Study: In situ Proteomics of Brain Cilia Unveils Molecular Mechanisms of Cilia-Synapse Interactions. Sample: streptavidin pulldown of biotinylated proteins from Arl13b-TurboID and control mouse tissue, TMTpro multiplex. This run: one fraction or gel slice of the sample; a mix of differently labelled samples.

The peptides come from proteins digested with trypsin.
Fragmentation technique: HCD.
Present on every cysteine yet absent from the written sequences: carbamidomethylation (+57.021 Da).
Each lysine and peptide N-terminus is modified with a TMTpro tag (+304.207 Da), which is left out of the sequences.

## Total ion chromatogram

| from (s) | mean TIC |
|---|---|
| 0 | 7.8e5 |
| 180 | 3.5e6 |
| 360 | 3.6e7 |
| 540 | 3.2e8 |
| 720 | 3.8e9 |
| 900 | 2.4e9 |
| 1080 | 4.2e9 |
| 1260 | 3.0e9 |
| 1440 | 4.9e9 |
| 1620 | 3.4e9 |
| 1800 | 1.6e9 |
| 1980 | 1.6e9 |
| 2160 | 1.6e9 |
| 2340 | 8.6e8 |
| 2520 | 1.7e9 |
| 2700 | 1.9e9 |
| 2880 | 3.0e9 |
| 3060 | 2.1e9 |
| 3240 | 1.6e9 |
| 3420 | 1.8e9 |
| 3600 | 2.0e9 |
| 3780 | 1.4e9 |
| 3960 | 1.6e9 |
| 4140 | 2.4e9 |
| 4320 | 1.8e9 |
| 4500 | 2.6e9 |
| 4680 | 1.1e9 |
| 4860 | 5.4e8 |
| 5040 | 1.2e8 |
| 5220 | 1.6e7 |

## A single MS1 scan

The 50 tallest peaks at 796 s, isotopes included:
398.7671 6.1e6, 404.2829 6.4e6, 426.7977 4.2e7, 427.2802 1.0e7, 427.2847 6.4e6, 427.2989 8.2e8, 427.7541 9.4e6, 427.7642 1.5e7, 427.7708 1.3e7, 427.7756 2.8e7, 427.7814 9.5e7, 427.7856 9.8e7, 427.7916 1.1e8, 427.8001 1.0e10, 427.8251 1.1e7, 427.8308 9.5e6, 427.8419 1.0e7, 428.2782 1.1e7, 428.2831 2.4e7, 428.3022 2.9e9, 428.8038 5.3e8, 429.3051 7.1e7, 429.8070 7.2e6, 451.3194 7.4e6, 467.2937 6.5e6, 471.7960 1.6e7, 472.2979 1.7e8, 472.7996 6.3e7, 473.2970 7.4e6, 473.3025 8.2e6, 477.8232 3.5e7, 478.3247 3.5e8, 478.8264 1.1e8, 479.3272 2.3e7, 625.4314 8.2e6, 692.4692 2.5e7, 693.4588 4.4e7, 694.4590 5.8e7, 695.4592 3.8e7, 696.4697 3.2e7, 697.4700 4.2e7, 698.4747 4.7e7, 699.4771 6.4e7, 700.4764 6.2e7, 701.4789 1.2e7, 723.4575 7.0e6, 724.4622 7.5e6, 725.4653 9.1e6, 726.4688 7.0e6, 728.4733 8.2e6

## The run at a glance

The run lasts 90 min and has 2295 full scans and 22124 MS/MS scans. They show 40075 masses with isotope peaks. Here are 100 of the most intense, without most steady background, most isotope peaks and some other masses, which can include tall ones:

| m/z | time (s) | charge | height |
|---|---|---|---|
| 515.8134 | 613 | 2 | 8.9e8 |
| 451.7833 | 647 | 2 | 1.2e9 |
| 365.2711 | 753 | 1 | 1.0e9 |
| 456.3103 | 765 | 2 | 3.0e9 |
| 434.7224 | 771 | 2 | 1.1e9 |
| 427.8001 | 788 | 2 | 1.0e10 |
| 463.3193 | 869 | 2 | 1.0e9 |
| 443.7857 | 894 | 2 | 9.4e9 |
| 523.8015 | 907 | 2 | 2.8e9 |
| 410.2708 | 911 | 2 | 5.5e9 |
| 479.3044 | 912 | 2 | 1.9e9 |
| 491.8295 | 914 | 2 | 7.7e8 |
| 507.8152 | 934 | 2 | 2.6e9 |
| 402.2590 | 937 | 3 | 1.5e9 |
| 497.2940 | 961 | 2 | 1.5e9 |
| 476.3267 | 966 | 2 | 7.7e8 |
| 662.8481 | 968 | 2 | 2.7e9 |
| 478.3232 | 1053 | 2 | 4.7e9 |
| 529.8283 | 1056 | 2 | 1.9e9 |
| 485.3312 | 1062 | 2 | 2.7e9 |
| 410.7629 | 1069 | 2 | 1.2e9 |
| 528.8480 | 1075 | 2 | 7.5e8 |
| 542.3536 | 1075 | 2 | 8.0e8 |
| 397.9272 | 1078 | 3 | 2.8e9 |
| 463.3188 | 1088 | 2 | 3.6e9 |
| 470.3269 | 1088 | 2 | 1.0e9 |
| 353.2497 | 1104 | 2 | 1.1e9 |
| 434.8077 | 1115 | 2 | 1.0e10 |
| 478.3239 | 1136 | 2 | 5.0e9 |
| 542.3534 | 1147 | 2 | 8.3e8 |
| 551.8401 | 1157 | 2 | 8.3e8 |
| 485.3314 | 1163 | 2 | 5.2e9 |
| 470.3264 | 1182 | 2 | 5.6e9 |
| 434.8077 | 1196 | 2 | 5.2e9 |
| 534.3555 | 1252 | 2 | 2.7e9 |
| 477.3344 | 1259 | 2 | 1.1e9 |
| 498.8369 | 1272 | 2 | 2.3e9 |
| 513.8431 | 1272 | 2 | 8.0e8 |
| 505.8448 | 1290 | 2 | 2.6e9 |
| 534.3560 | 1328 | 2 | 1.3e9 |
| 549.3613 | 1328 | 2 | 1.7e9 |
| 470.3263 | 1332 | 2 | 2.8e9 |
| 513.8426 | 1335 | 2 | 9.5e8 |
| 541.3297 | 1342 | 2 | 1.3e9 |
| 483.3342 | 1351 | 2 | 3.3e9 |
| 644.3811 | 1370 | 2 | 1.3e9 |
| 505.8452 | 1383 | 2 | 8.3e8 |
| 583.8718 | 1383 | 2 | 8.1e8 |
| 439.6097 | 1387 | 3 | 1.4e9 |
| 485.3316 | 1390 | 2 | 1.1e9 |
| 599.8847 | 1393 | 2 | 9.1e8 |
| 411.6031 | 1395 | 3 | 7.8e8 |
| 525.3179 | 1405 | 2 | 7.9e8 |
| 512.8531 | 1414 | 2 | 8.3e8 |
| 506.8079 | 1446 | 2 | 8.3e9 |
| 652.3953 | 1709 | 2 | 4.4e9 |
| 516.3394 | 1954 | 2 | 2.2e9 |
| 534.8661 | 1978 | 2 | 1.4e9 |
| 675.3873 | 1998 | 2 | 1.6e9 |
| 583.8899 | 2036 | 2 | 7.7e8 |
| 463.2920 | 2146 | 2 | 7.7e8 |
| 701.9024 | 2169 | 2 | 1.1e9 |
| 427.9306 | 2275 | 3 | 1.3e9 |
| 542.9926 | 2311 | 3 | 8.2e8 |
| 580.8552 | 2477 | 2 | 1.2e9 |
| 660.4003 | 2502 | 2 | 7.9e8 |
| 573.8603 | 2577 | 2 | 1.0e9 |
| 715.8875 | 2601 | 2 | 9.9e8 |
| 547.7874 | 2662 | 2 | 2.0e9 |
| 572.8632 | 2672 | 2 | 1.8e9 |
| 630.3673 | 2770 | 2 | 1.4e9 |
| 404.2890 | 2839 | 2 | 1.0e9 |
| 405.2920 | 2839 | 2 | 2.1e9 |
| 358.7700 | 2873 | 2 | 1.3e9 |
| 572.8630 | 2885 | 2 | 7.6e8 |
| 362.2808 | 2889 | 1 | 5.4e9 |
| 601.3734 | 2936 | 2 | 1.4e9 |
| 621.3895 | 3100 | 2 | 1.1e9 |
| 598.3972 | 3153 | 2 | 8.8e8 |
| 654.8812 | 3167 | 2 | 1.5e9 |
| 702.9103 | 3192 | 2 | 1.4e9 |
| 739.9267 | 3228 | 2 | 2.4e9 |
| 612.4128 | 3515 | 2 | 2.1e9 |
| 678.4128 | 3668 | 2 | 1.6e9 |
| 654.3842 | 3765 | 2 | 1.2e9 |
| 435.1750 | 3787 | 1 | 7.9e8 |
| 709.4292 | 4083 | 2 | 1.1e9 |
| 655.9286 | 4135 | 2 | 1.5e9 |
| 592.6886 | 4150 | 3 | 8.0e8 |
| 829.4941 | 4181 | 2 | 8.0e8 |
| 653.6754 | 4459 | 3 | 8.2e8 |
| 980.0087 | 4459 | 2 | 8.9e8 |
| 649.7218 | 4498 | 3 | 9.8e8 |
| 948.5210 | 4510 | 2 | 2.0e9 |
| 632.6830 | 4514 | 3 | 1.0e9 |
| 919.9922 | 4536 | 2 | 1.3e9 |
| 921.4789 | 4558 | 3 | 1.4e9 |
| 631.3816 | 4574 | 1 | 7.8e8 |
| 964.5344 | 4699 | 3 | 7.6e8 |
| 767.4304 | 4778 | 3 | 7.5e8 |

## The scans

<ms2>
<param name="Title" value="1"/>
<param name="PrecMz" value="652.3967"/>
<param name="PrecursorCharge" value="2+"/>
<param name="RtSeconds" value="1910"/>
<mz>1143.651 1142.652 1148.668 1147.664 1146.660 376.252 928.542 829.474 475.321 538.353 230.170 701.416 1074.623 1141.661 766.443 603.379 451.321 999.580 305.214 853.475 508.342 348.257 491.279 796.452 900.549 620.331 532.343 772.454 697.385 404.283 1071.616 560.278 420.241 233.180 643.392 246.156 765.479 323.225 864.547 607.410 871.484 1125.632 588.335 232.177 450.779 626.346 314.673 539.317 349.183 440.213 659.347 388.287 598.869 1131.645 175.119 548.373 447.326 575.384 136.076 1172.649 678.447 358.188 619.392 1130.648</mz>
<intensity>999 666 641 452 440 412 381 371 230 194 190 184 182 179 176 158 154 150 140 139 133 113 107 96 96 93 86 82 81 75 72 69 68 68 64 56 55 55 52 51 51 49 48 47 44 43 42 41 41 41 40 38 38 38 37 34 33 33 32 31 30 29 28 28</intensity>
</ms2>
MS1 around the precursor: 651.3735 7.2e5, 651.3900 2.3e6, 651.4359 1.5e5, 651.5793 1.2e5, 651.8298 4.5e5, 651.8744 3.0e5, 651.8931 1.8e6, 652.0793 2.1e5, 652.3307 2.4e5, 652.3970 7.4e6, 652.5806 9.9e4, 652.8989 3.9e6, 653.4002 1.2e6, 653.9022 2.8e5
Hits:
  AVGAYSK, 99%
From: Protease 1 (P15636, Achromobacter lyticus), a common contaminant
Interpreted peaks:
m/z 136.076: imm. Y
m/z 305.214: tag ion
m/z 348.257: a1
m/z 376.252: b1
m/z 447.326: a2
m/z 451.321: y1
m/z 475.321: b2
m/z 532.343: b3
m/z 538.353: y2
m/z 575.384: a4
m/z 603.379: b4
m/z 643.392: precursor-H2O 2+
m/z 701.416: y3
m/z 766.443: b5
m/z 772.454: y4
m/z 829.474: y5
m/z 853.475: b6
m/z 928.542: y6

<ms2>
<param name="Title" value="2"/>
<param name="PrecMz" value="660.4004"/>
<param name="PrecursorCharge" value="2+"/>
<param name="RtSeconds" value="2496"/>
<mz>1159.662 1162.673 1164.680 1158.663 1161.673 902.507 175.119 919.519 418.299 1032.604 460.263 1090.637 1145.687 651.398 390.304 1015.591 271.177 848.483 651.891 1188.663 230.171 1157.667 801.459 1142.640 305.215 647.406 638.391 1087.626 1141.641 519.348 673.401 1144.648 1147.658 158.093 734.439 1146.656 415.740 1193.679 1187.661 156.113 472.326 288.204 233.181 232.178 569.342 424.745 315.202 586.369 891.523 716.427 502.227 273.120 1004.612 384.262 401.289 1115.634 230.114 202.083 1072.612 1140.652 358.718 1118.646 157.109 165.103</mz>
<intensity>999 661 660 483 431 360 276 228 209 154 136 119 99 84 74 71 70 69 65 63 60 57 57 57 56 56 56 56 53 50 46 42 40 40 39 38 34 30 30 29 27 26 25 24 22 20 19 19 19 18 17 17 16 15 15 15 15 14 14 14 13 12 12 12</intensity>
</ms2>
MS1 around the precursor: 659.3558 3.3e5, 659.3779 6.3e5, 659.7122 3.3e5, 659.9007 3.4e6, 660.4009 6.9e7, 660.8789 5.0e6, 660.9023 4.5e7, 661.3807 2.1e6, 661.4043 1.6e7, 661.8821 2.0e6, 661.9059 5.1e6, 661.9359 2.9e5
Hits:
  ITQSNAILR, 99%
From: Glutathione S-transferase Mu 1 (Gstm1, P10649) (or a close relative)
Interpreted peaks:
m/z 157.109: y1-H2O
m/z 158.093: y1-NH3
m/z 175.119: y1
m/z 271.177: y2-NH3
m/z 273.120: int(SNA)
m/z 288.204: y2
m/z 305.215: tag ion
m/z 384.262: y3-NH3
m/z 390.304: a1
m/z 401.289: y3
m/z 418.299: b1
m/z 472.326: y4
m/z 519.348: b2
m/z 569.342: y5-NH3
m/z 586.369: y5
m/z 647.406: b3
m/z 651.398: precursor-H2O 2+
m/z 651.891: precursor-NH3 2+
m/z 673.401: y6
m/z 716.427: b4-H2O
m/z 734.439: b4
m/z 801.459: y7
m/z 848.483: b5
m/z 891.523: a6
m/z 902.507: y8
m/z 919.519: b6
m/z 1004.612: a7
m/z 1032.604: b7
m/z 1145.687: b8

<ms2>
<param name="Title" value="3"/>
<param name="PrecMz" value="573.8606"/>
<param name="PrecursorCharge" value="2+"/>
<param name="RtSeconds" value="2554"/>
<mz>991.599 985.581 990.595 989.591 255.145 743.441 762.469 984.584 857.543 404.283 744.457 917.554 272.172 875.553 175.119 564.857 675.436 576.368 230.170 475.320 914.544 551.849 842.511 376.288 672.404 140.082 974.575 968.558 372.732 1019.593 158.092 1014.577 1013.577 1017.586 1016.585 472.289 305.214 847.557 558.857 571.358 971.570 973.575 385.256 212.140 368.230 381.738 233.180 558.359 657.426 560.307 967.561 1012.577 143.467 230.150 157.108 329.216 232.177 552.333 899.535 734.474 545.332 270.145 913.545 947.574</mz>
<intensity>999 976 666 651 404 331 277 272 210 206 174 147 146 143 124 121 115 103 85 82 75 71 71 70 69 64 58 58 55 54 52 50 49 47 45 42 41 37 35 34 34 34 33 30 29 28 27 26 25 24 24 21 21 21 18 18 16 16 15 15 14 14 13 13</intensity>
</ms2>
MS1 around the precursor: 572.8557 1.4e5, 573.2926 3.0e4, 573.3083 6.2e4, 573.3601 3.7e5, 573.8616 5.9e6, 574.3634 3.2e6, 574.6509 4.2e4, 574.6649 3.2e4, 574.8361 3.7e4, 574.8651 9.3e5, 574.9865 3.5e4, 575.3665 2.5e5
Hits:
  VATVSLPR, 99%
From: Trypsin (P00761, Sus scrofa), a common contaminant
Interpreted peaks:
m/z 157.108: y1-H2O
m/z 158.092: y1-NH3
m/z 175.119: y1
m/z 255.145: y2-NH3
m/z 272.172: y2
m/z 305.214: tag ion
m/z 368.230: y3-NH3
m/z 376.288: a1
m/z 385.256: y3
m/z 404.283: b1
m/z 472.289: y4
m/z 475.320: b2
m/z 558.359: b3-H2O
m/z 564.857: precursor-H2O 2+
m/z 571.358: y5
m/z 576.368: b3
m/z 657.426: b4-H2O
m/z 672.404: y6
m/z 675.436: b4
m/z 734.474: a5
m/z 743.441: y7
m/z 744.457: b5-H2O
m/z 762.469: b5
m/z 847.557: a6
m/z 857.543: b6-H2O
m/z 875.553: b6

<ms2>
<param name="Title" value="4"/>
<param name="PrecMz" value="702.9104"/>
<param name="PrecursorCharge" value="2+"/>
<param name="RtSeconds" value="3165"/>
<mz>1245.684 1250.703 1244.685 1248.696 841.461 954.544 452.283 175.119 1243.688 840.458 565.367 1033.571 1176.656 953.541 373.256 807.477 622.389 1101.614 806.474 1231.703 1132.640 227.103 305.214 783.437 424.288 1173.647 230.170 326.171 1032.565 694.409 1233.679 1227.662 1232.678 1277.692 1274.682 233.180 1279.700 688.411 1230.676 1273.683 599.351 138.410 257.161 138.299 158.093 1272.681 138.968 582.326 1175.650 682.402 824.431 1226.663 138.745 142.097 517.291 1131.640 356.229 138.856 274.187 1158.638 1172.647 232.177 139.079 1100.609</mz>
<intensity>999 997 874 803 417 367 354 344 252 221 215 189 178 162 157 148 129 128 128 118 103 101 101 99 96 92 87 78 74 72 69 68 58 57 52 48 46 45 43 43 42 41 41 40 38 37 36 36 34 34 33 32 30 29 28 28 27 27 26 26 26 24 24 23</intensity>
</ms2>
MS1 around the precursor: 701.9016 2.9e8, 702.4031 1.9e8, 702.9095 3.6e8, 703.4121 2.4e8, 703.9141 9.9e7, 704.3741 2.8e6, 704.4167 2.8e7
Hits:
  FIGPSPEVVR, 99%
From: Pyruvate carboxylase, mitochondrial (Pc, Q05920)
Interpreted peaks:
m/z 158.093: y1-NH3
m/z 175.119: y1
m/z 257.161: y2-NH3
m/z 274.187: y2
m/z 305.214: tag ion
m/z 326.171: int(PEV)
m/z 356.229: y3-NH3
m/z 373.256: y3
m/z 424.288: a1
m/z 452.283: b1
m/z 565.367: b2
m/z 582.326: y5-NH3
m/z 599.351: y5
m/z 622.389: b3
m/z 783.437: y7
m/z 806.474: b5
m/z 840.458: y8
m/z 953.541: y9
m/z 1032.565: b7
m/z 1131.640: b8

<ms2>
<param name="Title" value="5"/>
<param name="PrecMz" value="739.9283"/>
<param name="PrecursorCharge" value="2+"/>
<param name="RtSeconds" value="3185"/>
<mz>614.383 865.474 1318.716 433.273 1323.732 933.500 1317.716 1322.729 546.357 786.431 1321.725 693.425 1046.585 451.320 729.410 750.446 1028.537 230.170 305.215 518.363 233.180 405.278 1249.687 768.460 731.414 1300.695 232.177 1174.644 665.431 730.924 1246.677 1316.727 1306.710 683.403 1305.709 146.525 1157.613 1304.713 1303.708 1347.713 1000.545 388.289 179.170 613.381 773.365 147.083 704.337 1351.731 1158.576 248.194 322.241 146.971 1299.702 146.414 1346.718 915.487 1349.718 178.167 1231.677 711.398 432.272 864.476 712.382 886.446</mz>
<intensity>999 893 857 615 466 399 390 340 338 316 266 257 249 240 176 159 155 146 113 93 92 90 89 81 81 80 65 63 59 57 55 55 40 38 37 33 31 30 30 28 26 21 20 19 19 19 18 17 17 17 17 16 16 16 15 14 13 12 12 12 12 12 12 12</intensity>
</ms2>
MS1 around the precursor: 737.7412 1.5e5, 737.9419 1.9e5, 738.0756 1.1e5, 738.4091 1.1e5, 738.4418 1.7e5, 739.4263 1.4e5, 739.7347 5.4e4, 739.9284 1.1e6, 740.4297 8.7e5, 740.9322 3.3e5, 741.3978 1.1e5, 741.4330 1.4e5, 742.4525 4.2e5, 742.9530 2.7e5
Hits:
  QIFGDYK, 99%
From: Myelin proteolipid protein (Plp1, P60202)
Interpreted peaks:
m/z 305.215: tag ion
m/z 405.278: a1
m/z 433.273: b1
m/z 451.320: y1
m/z 518.363: a2
m/z 546.357: b2
m/z 614.383: y2
m/z 665.431: a3
m/z 693.425: b3
m/z 711.398: y3-H2O
m/z 712.382: y3-NH3
m/z 729.410: y3
m/z 730.924: precursor-H2O 2+
m/z 731.414: precursor-NH3 2+
m/z 750.446: b4
m/z 786.431: y4
m/z 865.474: b5
m/z 915.487: y5-H2O
m/z 933.500: y5
m/z 1000.545: a6
m/z 1028.537: b6
m/z 1046.585: y6

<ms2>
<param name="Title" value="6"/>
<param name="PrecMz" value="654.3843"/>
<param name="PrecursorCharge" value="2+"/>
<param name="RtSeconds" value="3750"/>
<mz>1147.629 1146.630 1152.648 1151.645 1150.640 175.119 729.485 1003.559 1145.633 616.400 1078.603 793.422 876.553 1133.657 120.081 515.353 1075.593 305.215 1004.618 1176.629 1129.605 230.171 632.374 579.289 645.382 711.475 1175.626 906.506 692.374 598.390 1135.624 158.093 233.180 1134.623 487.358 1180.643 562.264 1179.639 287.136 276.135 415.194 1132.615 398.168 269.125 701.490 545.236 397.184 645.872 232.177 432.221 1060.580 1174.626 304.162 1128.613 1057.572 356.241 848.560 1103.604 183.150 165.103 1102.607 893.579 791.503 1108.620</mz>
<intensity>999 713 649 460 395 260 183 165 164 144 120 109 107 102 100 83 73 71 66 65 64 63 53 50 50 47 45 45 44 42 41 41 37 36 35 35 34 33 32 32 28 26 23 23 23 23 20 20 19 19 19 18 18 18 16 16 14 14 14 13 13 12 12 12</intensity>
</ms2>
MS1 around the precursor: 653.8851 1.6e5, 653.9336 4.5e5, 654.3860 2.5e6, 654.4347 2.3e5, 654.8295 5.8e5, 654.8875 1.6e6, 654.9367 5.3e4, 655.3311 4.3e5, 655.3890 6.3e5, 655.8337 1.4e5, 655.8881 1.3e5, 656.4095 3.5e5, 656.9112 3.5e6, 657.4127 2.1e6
Hits:
  PITIFQER, 99%
From: Glyceraldehyde-3-phosphate dehydrogenase (Gapdh, P16858)
Interpreted peaks:
m/z 120.081: imm. F
m/z 158.093: y1-NH3
m/z 175.119: y1
m/z 287.136: y2-NH3
m/z 304.162: y2
m/z 305.215: tag ion
m/z 415.194: y3-NH3
m/z 432.221: y3
m/z 487.358: a2
m/z 515.353: b2
m/z 562.264: y4-NH3
m/z 579.289: y4
m/z 598.390: b3-H2O
m/z 616.400: b3
m/z 645.382: precursor-H2O 2+
m/z 645.872: precursor-NH3 2+
m/z 692.374: y5
m/z 701.490: a4
m/z 711.475: b4-H2O
m/z 729.485: b4
m/z 793.422: y6
m/z 848.560: a5
m/z 876.553: b5
m/z 906.506: y7
m/z 1004.618: b6
m/z 1133.657: b7

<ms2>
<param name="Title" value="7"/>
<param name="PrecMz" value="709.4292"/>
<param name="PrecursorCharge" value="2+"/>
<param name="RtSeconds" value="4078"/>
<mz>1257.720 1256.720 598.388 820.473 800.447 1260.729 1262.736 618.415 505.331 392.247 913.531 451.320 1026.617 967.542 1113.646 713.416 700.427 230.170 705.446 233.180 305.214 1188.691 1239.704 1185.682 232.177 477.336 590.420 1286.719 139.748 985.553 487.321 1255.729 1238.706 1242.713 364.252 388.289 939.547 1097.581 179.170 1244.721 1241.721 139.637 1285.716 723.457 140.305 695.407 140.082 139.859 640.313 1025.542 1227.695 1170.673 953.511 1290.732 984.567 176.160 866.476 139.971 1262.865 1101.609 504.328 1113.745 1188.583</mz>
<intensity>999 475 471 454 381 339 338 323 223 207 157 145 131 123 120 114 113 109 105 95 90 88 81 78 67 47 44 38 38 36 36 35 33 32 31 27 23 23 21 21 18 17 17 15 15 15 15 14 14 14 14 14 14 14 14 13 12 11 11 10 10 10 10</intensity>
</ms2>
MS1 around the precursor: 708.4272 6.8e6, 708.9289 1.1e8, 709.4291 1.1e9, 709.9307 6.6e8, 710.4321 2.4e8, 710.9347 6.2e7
Hits:
  SLISDFK, 99%
From: Syntaxin-binding protein 1 (Stxbp1, O08599) (or a close relative)
Interpreted peaks:
m/z 305.214: tag ion
m/z 364.252: a1
m/z 392.247: b1
m/z 451.320: y1
m/z 477.336: a2
m/z 487.321: b2-H2O
m/z 505.331: b2
m/z 590.420: a3
m/z 598.388: y2
m/z 618.415: b3
m/z 695.407: y3-H2O
m/z 700.427: precursor-H2O 2+
m/z 705.446: b4
m/z 713.416: y3
m/z 800.447: y4
m/z 820.473: b5
m/z 913.531: y5
m/z 939.547: a6
m/z 967.542: b6
m/z 1026.617: y6

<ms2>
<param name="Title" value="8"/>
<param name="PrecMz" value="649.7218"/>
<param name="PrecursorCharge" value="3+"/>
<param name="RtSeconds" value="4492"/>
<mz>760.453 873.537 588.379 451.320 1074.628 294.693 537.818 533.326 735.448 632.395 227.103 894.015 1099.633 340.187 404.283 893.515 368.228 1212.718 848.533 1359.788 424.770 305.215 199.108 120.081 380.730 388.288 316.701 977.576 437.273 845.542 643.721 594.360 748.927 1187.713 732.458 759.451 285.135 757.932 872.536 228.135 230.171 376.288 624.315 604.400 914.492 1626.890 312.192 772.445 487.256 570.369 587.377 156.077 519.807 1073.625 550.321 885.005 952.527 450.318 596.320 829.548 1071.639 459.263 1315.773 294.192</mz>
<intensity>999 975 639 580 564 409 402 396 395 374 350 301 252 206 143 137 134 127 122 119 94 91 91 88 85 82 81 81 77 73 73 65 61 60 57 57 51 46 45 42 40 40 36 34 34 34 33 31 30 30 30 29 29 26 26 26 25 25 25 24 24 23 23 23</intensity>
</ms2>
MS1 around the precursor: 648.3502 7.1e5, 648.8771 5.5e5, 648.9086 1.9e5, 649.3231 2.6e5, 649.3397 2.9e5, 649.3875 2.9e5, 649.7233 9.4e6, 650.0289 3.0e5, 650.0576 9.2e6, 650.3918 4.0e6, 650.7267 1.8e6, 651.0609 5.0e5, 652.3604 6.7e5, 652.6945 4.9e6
Hits:
  VEVQLPELFHK, 99%
From: Voltage-gated potassium channel subunit beta-2 (Kcnab2, P62482)
Interpreted peaks:
m/z 120.081: imm. F
m/z 199.108: int(PE-CO)
m/z 227.103: int(PE)
m/z 228.135: int(VQ)
m/z 285.135: int(FH)
m/z 294.693: y2 2+
m/z 305.215: tag ion
m/z 340.187: int(LPE)
m/z 368.228: y3 2+
m/z 376.288: a1
m/z 404.283: b1
m/z 424.770: y4 2+
m/z 451.320: y1
m/z 487.256: int(PELF)
m/z 533.326: b2
m/z 537.818: y6 2+
m/z 570.369: y2-H2O
m/z 588.379: y2
m/z 594.360: y7 2+
m/z 604.400: a3
m/z 624.315: int(PELFH)
m/z 632.395: b3
m/z 643.721: precursor-H2O 3+
m/z 732.458: a4
m/z 735.448: y3
m/z 748.927: b10 2+
m/z 760.453: b4
m/z 772.445: y10 2+
m/z 845.542: a5
m/z 848.533: y4
m/z 873.537: b5
m/z 977.576: y5
m/z 1071.639: a7
m/z 1074.628: y6
m/z 1099.633: b7
m/z 1187.713: y7
m/z 1212.718: b8
m/z 1315.773: y8
m/z 1359.788: b9

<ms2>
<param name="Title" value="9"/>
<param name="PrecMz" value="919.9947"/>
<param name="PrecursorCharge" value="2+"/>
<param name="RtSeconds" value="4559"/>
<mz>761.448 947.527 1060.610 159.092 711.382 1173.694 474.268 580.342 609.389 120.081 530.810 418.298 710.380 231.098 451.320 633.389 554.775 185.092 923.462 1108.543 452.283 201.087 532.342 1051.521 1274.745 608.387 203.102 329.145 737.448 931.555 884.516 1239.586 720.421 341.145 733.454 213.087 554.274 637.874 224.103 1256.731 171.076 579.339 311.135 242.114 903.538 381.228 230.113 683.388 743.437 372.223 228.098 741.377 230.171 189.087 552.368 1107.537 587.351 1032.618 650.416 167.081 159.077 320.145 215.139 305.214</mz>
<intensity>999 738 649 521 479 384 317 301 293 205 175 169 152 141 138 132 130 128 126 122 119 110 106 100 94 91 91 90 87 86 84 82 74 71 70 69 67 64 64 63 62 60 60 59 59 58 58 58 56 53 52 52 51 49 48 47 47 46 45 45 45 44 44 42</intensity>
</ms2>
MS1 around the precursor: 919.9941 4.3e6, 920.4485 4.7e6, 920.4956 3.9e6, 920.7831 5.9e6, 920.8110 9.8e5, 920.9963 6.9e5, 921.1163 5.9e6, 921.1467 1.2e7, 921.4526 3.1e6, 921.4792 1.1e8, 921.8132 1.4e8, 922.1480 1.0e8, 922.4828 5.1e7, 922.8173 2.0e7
Hits:
  INTQWLLTSGTTEA, 99%
From: Streptavidin (P22629, Streptomyces avidinii), a common contaminant
Interpreted peaks:
m/z 159.077: int(GT)
m/z 159.092: imm. W
m/z 171.076: int(TS-H2O)
m/z 185.092: int(TT-H2O)
m/z 189.087: int(TS)
m/z 201.087: y2-H2O
m/z 203.102: int(TT)
m/z 213.087: int(TE-H2O)
m/z 215.139: int(LT)
m/z 230.113: int(TQ)
m/z 231.098: int(TE)
m/z 305.214: tag ion
m/z 320.145: y3
m/z 418.298: b1
m/z 532.342: b2
m/z 633.389: b3
m/z 733.454: a4
m/z 743.437: b4-H2O
m/z 761.448: b4
m/z 947.527: b5
m/z 1032.618: a6
m/z 1060.610: b6
m/z 1173.694: b7
m/z 1256.731: b8-H2O
m/z 1274.745: b8

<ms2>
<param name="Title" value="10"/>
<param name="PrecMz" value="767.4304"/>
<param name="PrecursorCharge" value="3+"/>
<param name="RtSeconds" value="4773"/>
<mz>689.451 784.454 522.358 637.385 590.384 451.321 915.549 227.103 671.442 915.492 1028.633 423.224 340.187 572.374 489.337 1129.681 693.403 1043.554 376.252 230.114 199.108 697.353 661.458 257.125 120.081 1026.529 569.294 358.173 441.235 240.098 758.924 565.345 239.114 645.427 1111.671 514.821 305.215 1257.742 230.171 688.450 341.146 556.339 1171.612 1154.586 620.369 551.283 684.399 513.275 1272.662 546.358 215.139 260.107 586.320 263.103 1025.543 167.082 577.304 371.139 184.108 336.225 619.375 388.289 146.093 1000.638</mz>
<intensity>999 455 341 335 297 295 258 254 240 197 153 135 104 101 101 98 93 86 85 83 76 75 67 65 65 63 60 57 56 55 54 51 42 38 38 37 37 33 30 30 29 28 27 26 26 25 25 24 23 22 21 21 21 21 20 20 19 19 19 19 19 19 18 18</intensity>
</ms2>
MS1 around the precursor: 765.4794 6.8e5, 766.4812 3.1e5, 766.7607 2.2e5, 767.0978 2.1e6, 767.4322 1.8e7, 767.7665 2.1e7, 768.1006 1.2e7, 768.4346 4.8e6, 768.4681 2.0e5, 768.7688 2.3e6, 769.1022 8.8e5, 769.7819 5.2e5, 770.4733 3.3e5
Hits:
  ALTVPELTQQMFDAK, 99%
From: Tubulin beta-3 chain (Tubb3, Q9ERD7) (or a close relative)
Interpreted peaks:
m/z 120.081: imm. F
m/z 199.108: int(PE-CO)
m/z 215.139: int(LT)
m/z 227.103: int(PE)
m/z 230.114: int(TQ)
m/z 257.125: int(QQ)
m/z 260.107: int(QM)
m/z 263.103: int(FD)
m/z 305.215: tag ion
m/z 340.187: int(PEL)
m/z 358.173: int(TQQ)
m/z 376.252: b1
m/z 441.235: int(PELT)
m/z 451.321: y1
m/z 489.337: b2
m/z 513.275: y6-H2O 2+
m/z 522.358: y2
m/z 569.294: int(PELTQ)
m/z 572.374: b3-H2O
m/z 577.304: y7-H2O 2+
m/z 590.384: b3
m/z 619.375: y3-H2O
m/z 637.385: y3
m/z 661.458: a4
m/z 671.442: b4-H2O
m/z 689.451: b4
m/z 697.353: int(PELTQQ)
m/z 784.454: y4
m/z 915.492: y5
m/z 915.549: b6
m/z 1000.638: a7
m/z 1025.543: y6-H2O
m/z 1026.529: y6-NH3
m/z 1028.633: b7
m/z 1043.554: y6
m/z 1111.671: b8-H2O
m/z 1129.681: b8
m/z 1154.586: y7-NH3
m/z 1171.612: y7
m/z 1257.742: b9
m/z 1272.662: y8

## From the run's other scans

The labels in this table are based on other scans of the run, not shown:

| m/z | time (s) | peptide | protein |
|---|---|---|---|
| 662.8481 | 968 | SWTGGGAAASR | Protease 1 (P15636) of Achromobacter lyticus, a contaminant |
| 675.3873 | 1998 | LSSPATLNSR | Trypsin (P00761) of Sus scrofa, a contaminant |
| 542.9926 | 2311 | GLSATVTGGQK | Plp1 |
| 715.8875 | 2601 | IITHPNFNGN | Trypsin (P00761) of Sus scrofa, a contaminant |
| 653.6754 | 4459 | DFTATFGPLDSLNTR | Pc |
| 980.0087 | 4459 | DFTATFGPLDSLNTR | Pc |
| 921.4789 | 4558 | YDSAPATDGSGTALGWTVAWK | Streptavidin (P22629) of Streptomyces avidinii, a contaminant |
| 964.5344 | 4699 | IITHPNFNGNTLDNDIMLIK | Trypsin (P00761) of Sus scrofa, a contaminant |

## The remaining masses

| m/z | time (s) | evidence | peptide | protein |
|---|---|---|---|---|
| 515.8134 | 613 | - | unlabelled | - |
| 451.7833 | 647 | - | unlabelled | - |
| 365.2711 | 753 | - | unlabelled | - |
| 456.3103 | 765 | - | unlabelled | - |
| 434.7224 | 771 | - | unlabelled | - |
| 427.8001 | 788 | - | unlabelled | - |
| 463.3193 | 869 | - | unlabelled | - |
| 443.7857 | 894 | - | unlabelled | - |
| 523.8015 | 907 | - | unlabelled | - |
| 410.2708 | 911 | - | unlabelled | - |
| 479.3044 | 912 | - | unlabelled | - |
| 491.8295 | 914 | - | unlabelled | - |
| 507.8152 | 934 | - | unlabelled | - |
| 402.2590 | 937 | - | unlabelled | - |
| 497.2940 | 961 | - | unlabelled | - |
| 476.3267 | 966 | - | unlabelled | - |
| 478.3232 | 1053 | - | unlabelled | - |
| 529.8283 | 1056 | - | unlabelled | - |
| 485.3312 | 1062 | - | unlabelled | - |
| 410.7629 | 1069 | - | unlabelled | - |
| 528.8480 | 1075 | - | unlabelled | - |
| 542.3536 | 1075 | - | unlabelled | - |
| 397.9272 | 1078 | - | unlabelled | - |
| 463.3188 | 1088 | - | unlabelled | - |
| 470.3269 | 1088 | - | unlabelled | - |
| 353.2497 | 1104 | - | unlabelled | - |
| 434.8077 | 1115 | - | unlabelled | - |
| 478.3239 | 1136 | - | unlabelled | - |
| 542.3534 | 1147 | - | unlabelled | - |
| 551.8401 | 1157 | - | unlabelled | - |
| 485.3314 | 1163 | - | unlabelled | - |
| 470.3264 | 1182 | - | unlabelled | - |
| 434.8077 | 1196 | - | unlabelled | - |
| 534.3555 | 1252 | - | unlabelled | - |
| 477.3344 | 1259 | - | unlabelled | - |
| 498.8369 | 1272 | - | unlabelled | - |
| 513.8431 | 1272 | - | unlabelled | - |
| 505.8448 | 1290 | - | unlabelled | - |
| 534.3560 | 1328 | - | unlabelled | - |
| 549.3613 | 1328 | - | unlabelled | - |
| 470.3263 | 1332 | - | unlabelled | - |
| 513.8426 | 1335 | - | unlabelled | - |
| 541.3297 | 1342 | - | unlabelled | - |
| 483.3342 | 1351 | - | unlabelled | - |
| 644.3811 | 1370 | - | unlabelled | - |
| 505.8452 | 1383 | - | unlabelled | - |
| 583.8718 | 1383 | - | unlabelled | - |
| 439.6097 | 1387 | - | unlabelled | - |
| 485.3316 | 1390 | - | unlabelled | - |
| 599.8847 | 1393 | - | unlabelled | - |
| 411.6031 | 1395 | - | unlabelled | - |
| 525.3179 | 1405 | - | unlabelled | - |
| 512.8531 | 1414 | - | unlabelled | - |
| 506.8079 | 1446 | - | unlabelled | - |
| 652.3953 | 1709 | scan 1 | AVGAYSK | Protease 1 (P15636) of Achromobacter lyticus, a contaminant |
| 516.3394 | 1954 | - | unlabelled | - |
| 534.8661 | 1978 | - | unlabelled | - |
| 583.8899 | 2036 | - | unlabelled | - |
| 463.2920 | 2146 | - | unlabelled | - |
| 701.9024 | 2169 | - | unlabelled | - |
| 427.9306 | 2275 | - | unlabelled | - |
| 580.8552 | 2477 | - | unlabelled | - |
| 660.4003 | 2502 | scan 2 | ITQSNAILR | Gstm1 (or a close relative) |
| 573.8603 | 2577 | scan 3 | VATVSLPR | Trypsin (P00761) of Sus scrofa, a contaminant |
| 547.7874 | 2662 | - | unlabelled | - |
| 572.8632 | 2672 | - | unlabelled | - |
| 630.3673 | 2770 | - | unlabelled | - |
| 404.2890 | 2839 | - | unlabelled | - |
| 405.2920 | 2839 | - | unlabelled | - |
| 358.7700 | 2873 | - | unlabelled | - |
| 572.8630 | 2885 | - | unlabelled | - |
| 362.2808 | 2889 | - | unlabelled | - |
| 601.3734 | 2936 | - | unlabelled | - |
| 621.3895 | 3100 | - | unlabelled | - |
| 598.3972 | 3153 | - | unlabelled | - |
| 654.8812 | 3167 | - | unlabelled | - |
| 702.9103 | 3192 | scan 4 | FIGPSPEVVR | Pc |
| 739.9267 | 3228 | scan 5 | QIFGDYK | Plp1 |
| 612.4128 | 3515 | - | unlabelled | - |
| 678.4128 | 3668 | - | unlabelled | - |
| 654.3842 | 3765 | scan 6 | PITIFQER | Gapdh |
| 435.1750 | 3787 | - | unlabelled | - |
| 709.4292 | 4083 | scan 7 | SLISDFK | Stxbp1 (or a close relative) |
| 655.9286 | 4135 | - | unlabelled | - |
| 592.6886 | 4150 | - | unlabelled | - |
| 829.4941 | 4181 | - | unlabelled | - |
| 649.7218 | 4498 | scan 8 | VEVQLPELFHK | Kcnab2 |
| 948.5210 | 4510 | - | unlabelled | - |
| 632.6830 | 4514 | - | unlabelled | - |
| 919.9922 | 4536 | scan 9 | INTQWLLTSGTTEA | Streptavidin (P22629) of Streptomyces avidinii, a contaminant |
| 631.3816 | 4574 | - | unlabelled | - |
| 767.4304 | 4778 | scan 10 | ALTVPELTQQMFDAK | Tubb3 (or a close relative) |

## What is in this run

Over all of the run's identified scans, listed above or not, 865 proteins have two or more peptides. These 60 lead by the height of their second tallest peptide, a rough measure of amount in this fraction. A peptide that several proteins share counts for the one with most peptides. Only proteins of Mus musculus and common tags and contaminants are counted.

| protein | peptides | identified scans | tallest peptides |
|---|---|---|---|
| Protease 1 (P15636, Achromobacter lyticus), a common contaminant | 26 | 57 | 4.4e9 2.7e9 6.8e8 |
| Streptavidin (P22629, Streptomyces avidinii), a common contaminant | 27 | 100 | 1.4e9 1.3e9 5.6e8 |
| Trypsin (P00761, Sus scrofa), a common contaminant | 15 | 40 | 1.6e9 1.0e9 9.9e8 |
| Pyruvate carboxylase, mitochondrial (Pc, Q05920) | 63 | 107 | 1.4e9 8.9e8 2.0e8 |
| Myelin proteolipid protein (Plp1, P60202) | 8 | 24 | 2.4e9 8.2e8 5.2e8 |
| Syntaxin-binding protein 1 (Stxbp1, O08599) | 38 | 79 | 1.1e9 7.1e8 6.8e8 |
| Citrate synthase, mitochondrial (Cs, Q9CZU6) | 24 | 35 | 7.0e8 6.7e8 5.9e8 |
| Glyceraldehyde-3-phosphate dehydrogenase (Gapdh, P16858) | 19 | 42 | 1.2e9 5.5e8 5.5e8 |
| Glutathione S-transferase Mu 1 (Gstm1, P10649) | 9 | 13 | 7.9e8 5.2e8 2.3e8 |
| ATP synthase F(1) complex subunit alpha, mitochondrial (Atp5f1a, Q03265) | 13 | 15 | 3.9e8 3.4e8 1.7e8 |
| ATP synthase peripheral stalk subunit b, mitochondrial (Atp5pb, Q9CQQ7) | 5 | 6 | 4.7e8 3.2e8 1.2e7 |
| Tubulin alpha-1A chain (Tuba1a, P68369) (or a close relative) | 25 | 35 | 9.3e8 2.8e8 2.8e8 |
| Vesicle-fusing ATPase (Nsf, P46460) | 16 | 30 | 3.3e8 2.2e8 1.3e8 |
| Dynamin-1-like protein (Dnm1l, Q8K1M6) | 11 | 13 | 4.5e8 2.2e8 1.6e7 |
| Aspartate aminotransferase, cytoplasmic (Got1, P05201) | 13 | 18 | 3.3e8 1.9e8 7.4e7 |
| Neurexin-1 (Nrxn1, Q9CS84) | 12 | 17 | 4.2e8 1.9e8 1.1e8 |
| Glycerol-3-phosphate dehydrogenase, mitochondrial (Gpd2, Q64521) | 14 | 20 | 3.5e8 1.7e8 8.2e7 |
| Succinate-semialdehyde dehydrogenase, mitochondrial (Aldh5a1, Q8BWF0) | 9 | 15 | 2.2e8 1.7e8 3.2e7 |
| Propionyl-CoA carboxylase alpha chain, mitochondrial (Pcca, Q91ZA3) | 35 | 49 | 2.4e8 1.6e8 1.5e8 |
| Receptor expression-enhancing protein 1 (Reep1, Q8BGH4) | 6 | 6 | 1.9e8 1.6e8 5.3e6 |
| Dihydropyrimidinase-related protein 2 (Dpysl2, O08553) | 9 | 15 | 3.2e8 1.5e8 5.1e7 |
| Ryanodine receptor 2 (Ryr2, E9Q401) | 28 | 36 | 4.2e8 1.4e8 8.6e7 |
| Aspartate aminotransferase, mitochondrial (Got2, P05202) | 20 | 27 | 1.4e8 1.4e8 5.3e7 |
| Tubulin beta-2A chain (Tubb2a, Q7TMM9) | 18 | 26 | 2.9e8 1.4e8 3.4e7 |
| Protein SCAI (Scai, Q8C8N2) | 16 | 20 | 3.4e8 1.4e8 2.0e7 |
| PRA1 family protein 3 (Arl6ip5, Q8R5J9) | 2 | 5 | 7.3e8 1.4e8 |
| Pyruvate kinase PKM (Pkm, P52480) | 16 | 19 | 1.4e8 1.3e8 4.0e7 |
| 4-aminobutyrate aminotransferase, mitochondrial (Abat, P61922) | 8 | 13 | 1.7e8 1.3e8 4.0e7 |
| Sodium/potassium-transporting ATPase subunit alpha-3 (Atp1a3, Q6PIC6) | 19 | 28 | 2.4e8 1.2e8 4.7e7 |
| Cullin-associated NEDD8-dissociated protein 1 (Cand1, Q6ZQ38) | 14 | 19 | 1.9e8 1.2e8 8.4e7 |
| Cytoplasmic dynein 1 heavy chain 1 (Dync1h1, Q9JHU4) | 55 | 70 | 2.7e8 1.0e8 1.0e8 |
| Glycogen phosphorylase, brain form (Pygb, Q8CI94) | 15 | 28 | 3.8e8 1.0e8 9.5e7 |
| Heat shock cognate 71 kDa protein (Hspa8, P63017) | 19 | 24 | 2.0e8 1.0e8 6.8e7 |
| Keratin, type I cytoskeletal 10 (KRT10, P13645, Homo sapiens), a common contaminant | 13 | 15 | 6.8e8 1.0e8 3.5e7 |
| AP-2 complex subunit beta (Ap2b1, Q9DBG3) | 9 | 14 | 1.3e8 1.0e8 1.3e7 |
| Epoxide hydrolase 1 (Ephx1, Q9D379) | 7 | 9 | 1.6e8 1.0e8 8.6e6 |
| Hexokinase-1 (Hk1, P17710) | 12 | 17 | 1.0e8 9.9e7 3.3e7 |
| Serine/threonine-protein phosphatase 2A 56 kDa regulatory subunit (Ppp2r5d, Q7TNL5) | 7 | 9 | 1.0e8 9.1e7 7.2e6 |
| Gamma-enolase (Eno2, P17183) | 11 | 18 | 1.6e8 8.8e7 3.1e7 |
| AP-2 complex subunit alpha-1 (Ap2a1, P17426) | 9 | 14 | 1.1e8 8.8e7 3.3e7 |
| Dynamin-like GTPase OPA1, mitochondrial (Opa1, P58281) | 8 | 12 | 1.3e8 7.8e7 3.1e7 |
| Glutathione S-transferase Mu 5 (Gstm5, P48774) | 4 | 6 | 1.4e8 7.8e7 3.0e7 |
| Keratin, type II cytoskeletal 1 (KRT1, P04264, Homo sapiens), a common contaminant | 12 | 21 | 6.1e8 7.2e7 2.2e7 |
| GTP-binding nuclear protein Ran (Ran, P62827) | 3 | 3 | 1.0e8 7.2e7 1.4e6 |
| Dynamin-1 (Dnm1, P39053) | 11 | 14 | 3.1e8 7.0e7 3.1e7 |
| Spectrin beta chain, non-erythrocytic 1 (Sptbn1, Q62261) | 23 | 29 | 7.3e7 6.6e7 3.7e7 |
| Dihydropyrimidinase-related protein 5 (Dpysl5, Q9EQF6) | 6 | 9 | 8.4e7 6.2e7 5.5e7 |
| Chitinase domain-containing protein 1 (Chid1, Q922Q9) | 5 | 7 | 2.5e8 6.0e7 1.6e7 |
| Actin-related protein 2 (Actr2, P61161) | 6 | 8 | 6.8e7 5.8e7 2.0e7 |
| Cytoplasmic FMR1-interacting protein 2 (Cyfip2, Q5SQX6) | 14 | 22 | 1.5e8 5.5e7 3.6e7 |
| AHNAK nucleoprotein (Ahnak, E9Q616) | 15 | 20 | 8.6e7 5.3e7 2.7e7 |
| ADP/ATP translocase 1 (Slc25a4, P48962) | 8 | 12 | 1.1e8 5.3e7 2.8e7 |
| Band 4.1-like protein 1 (Epb41l1, Q9Z2H5) | 7 | 9 | 5.9e7 5.2e7 2.5e7 |
| Clathrin heavy chain 1 (Cltc, Q68FD5) | 20 | 25 | 8.7e7 5.1e7 4.5e7 |
| Large ribosomal subunit protein uL30 (Rpl7, P14148) | 3 | 5 | 8.2e7 5.1e7 2.4e7 |
| Adenylyl cyclase-associated protein 2 (Cap2, Q9CYT6) | 3 | 4 | 5.5e7 5.0e7 3.8e5 |
| S-adenosylhomocysteine hydrolase-like protein 1 (Ahcyl1, Q80SW1) | 6 | 9 | 6.0e7 4.9e7 1.6e7 |
| Cytosolic acyl coenzyme A thioester hydrolase (Acot7, Q91V12) | 4 | 6 | 4.8e7 4.7e7 1.8e6 |
| Testican-2 (Spock2, Q9ER58) | 3 | 4 | 5.3e7 4.6e7 2.4e5 |
| Synapsin-1 (Syn1, O88935) | 10 | 13 | 1.3e8 4.5e7 1.0e7 |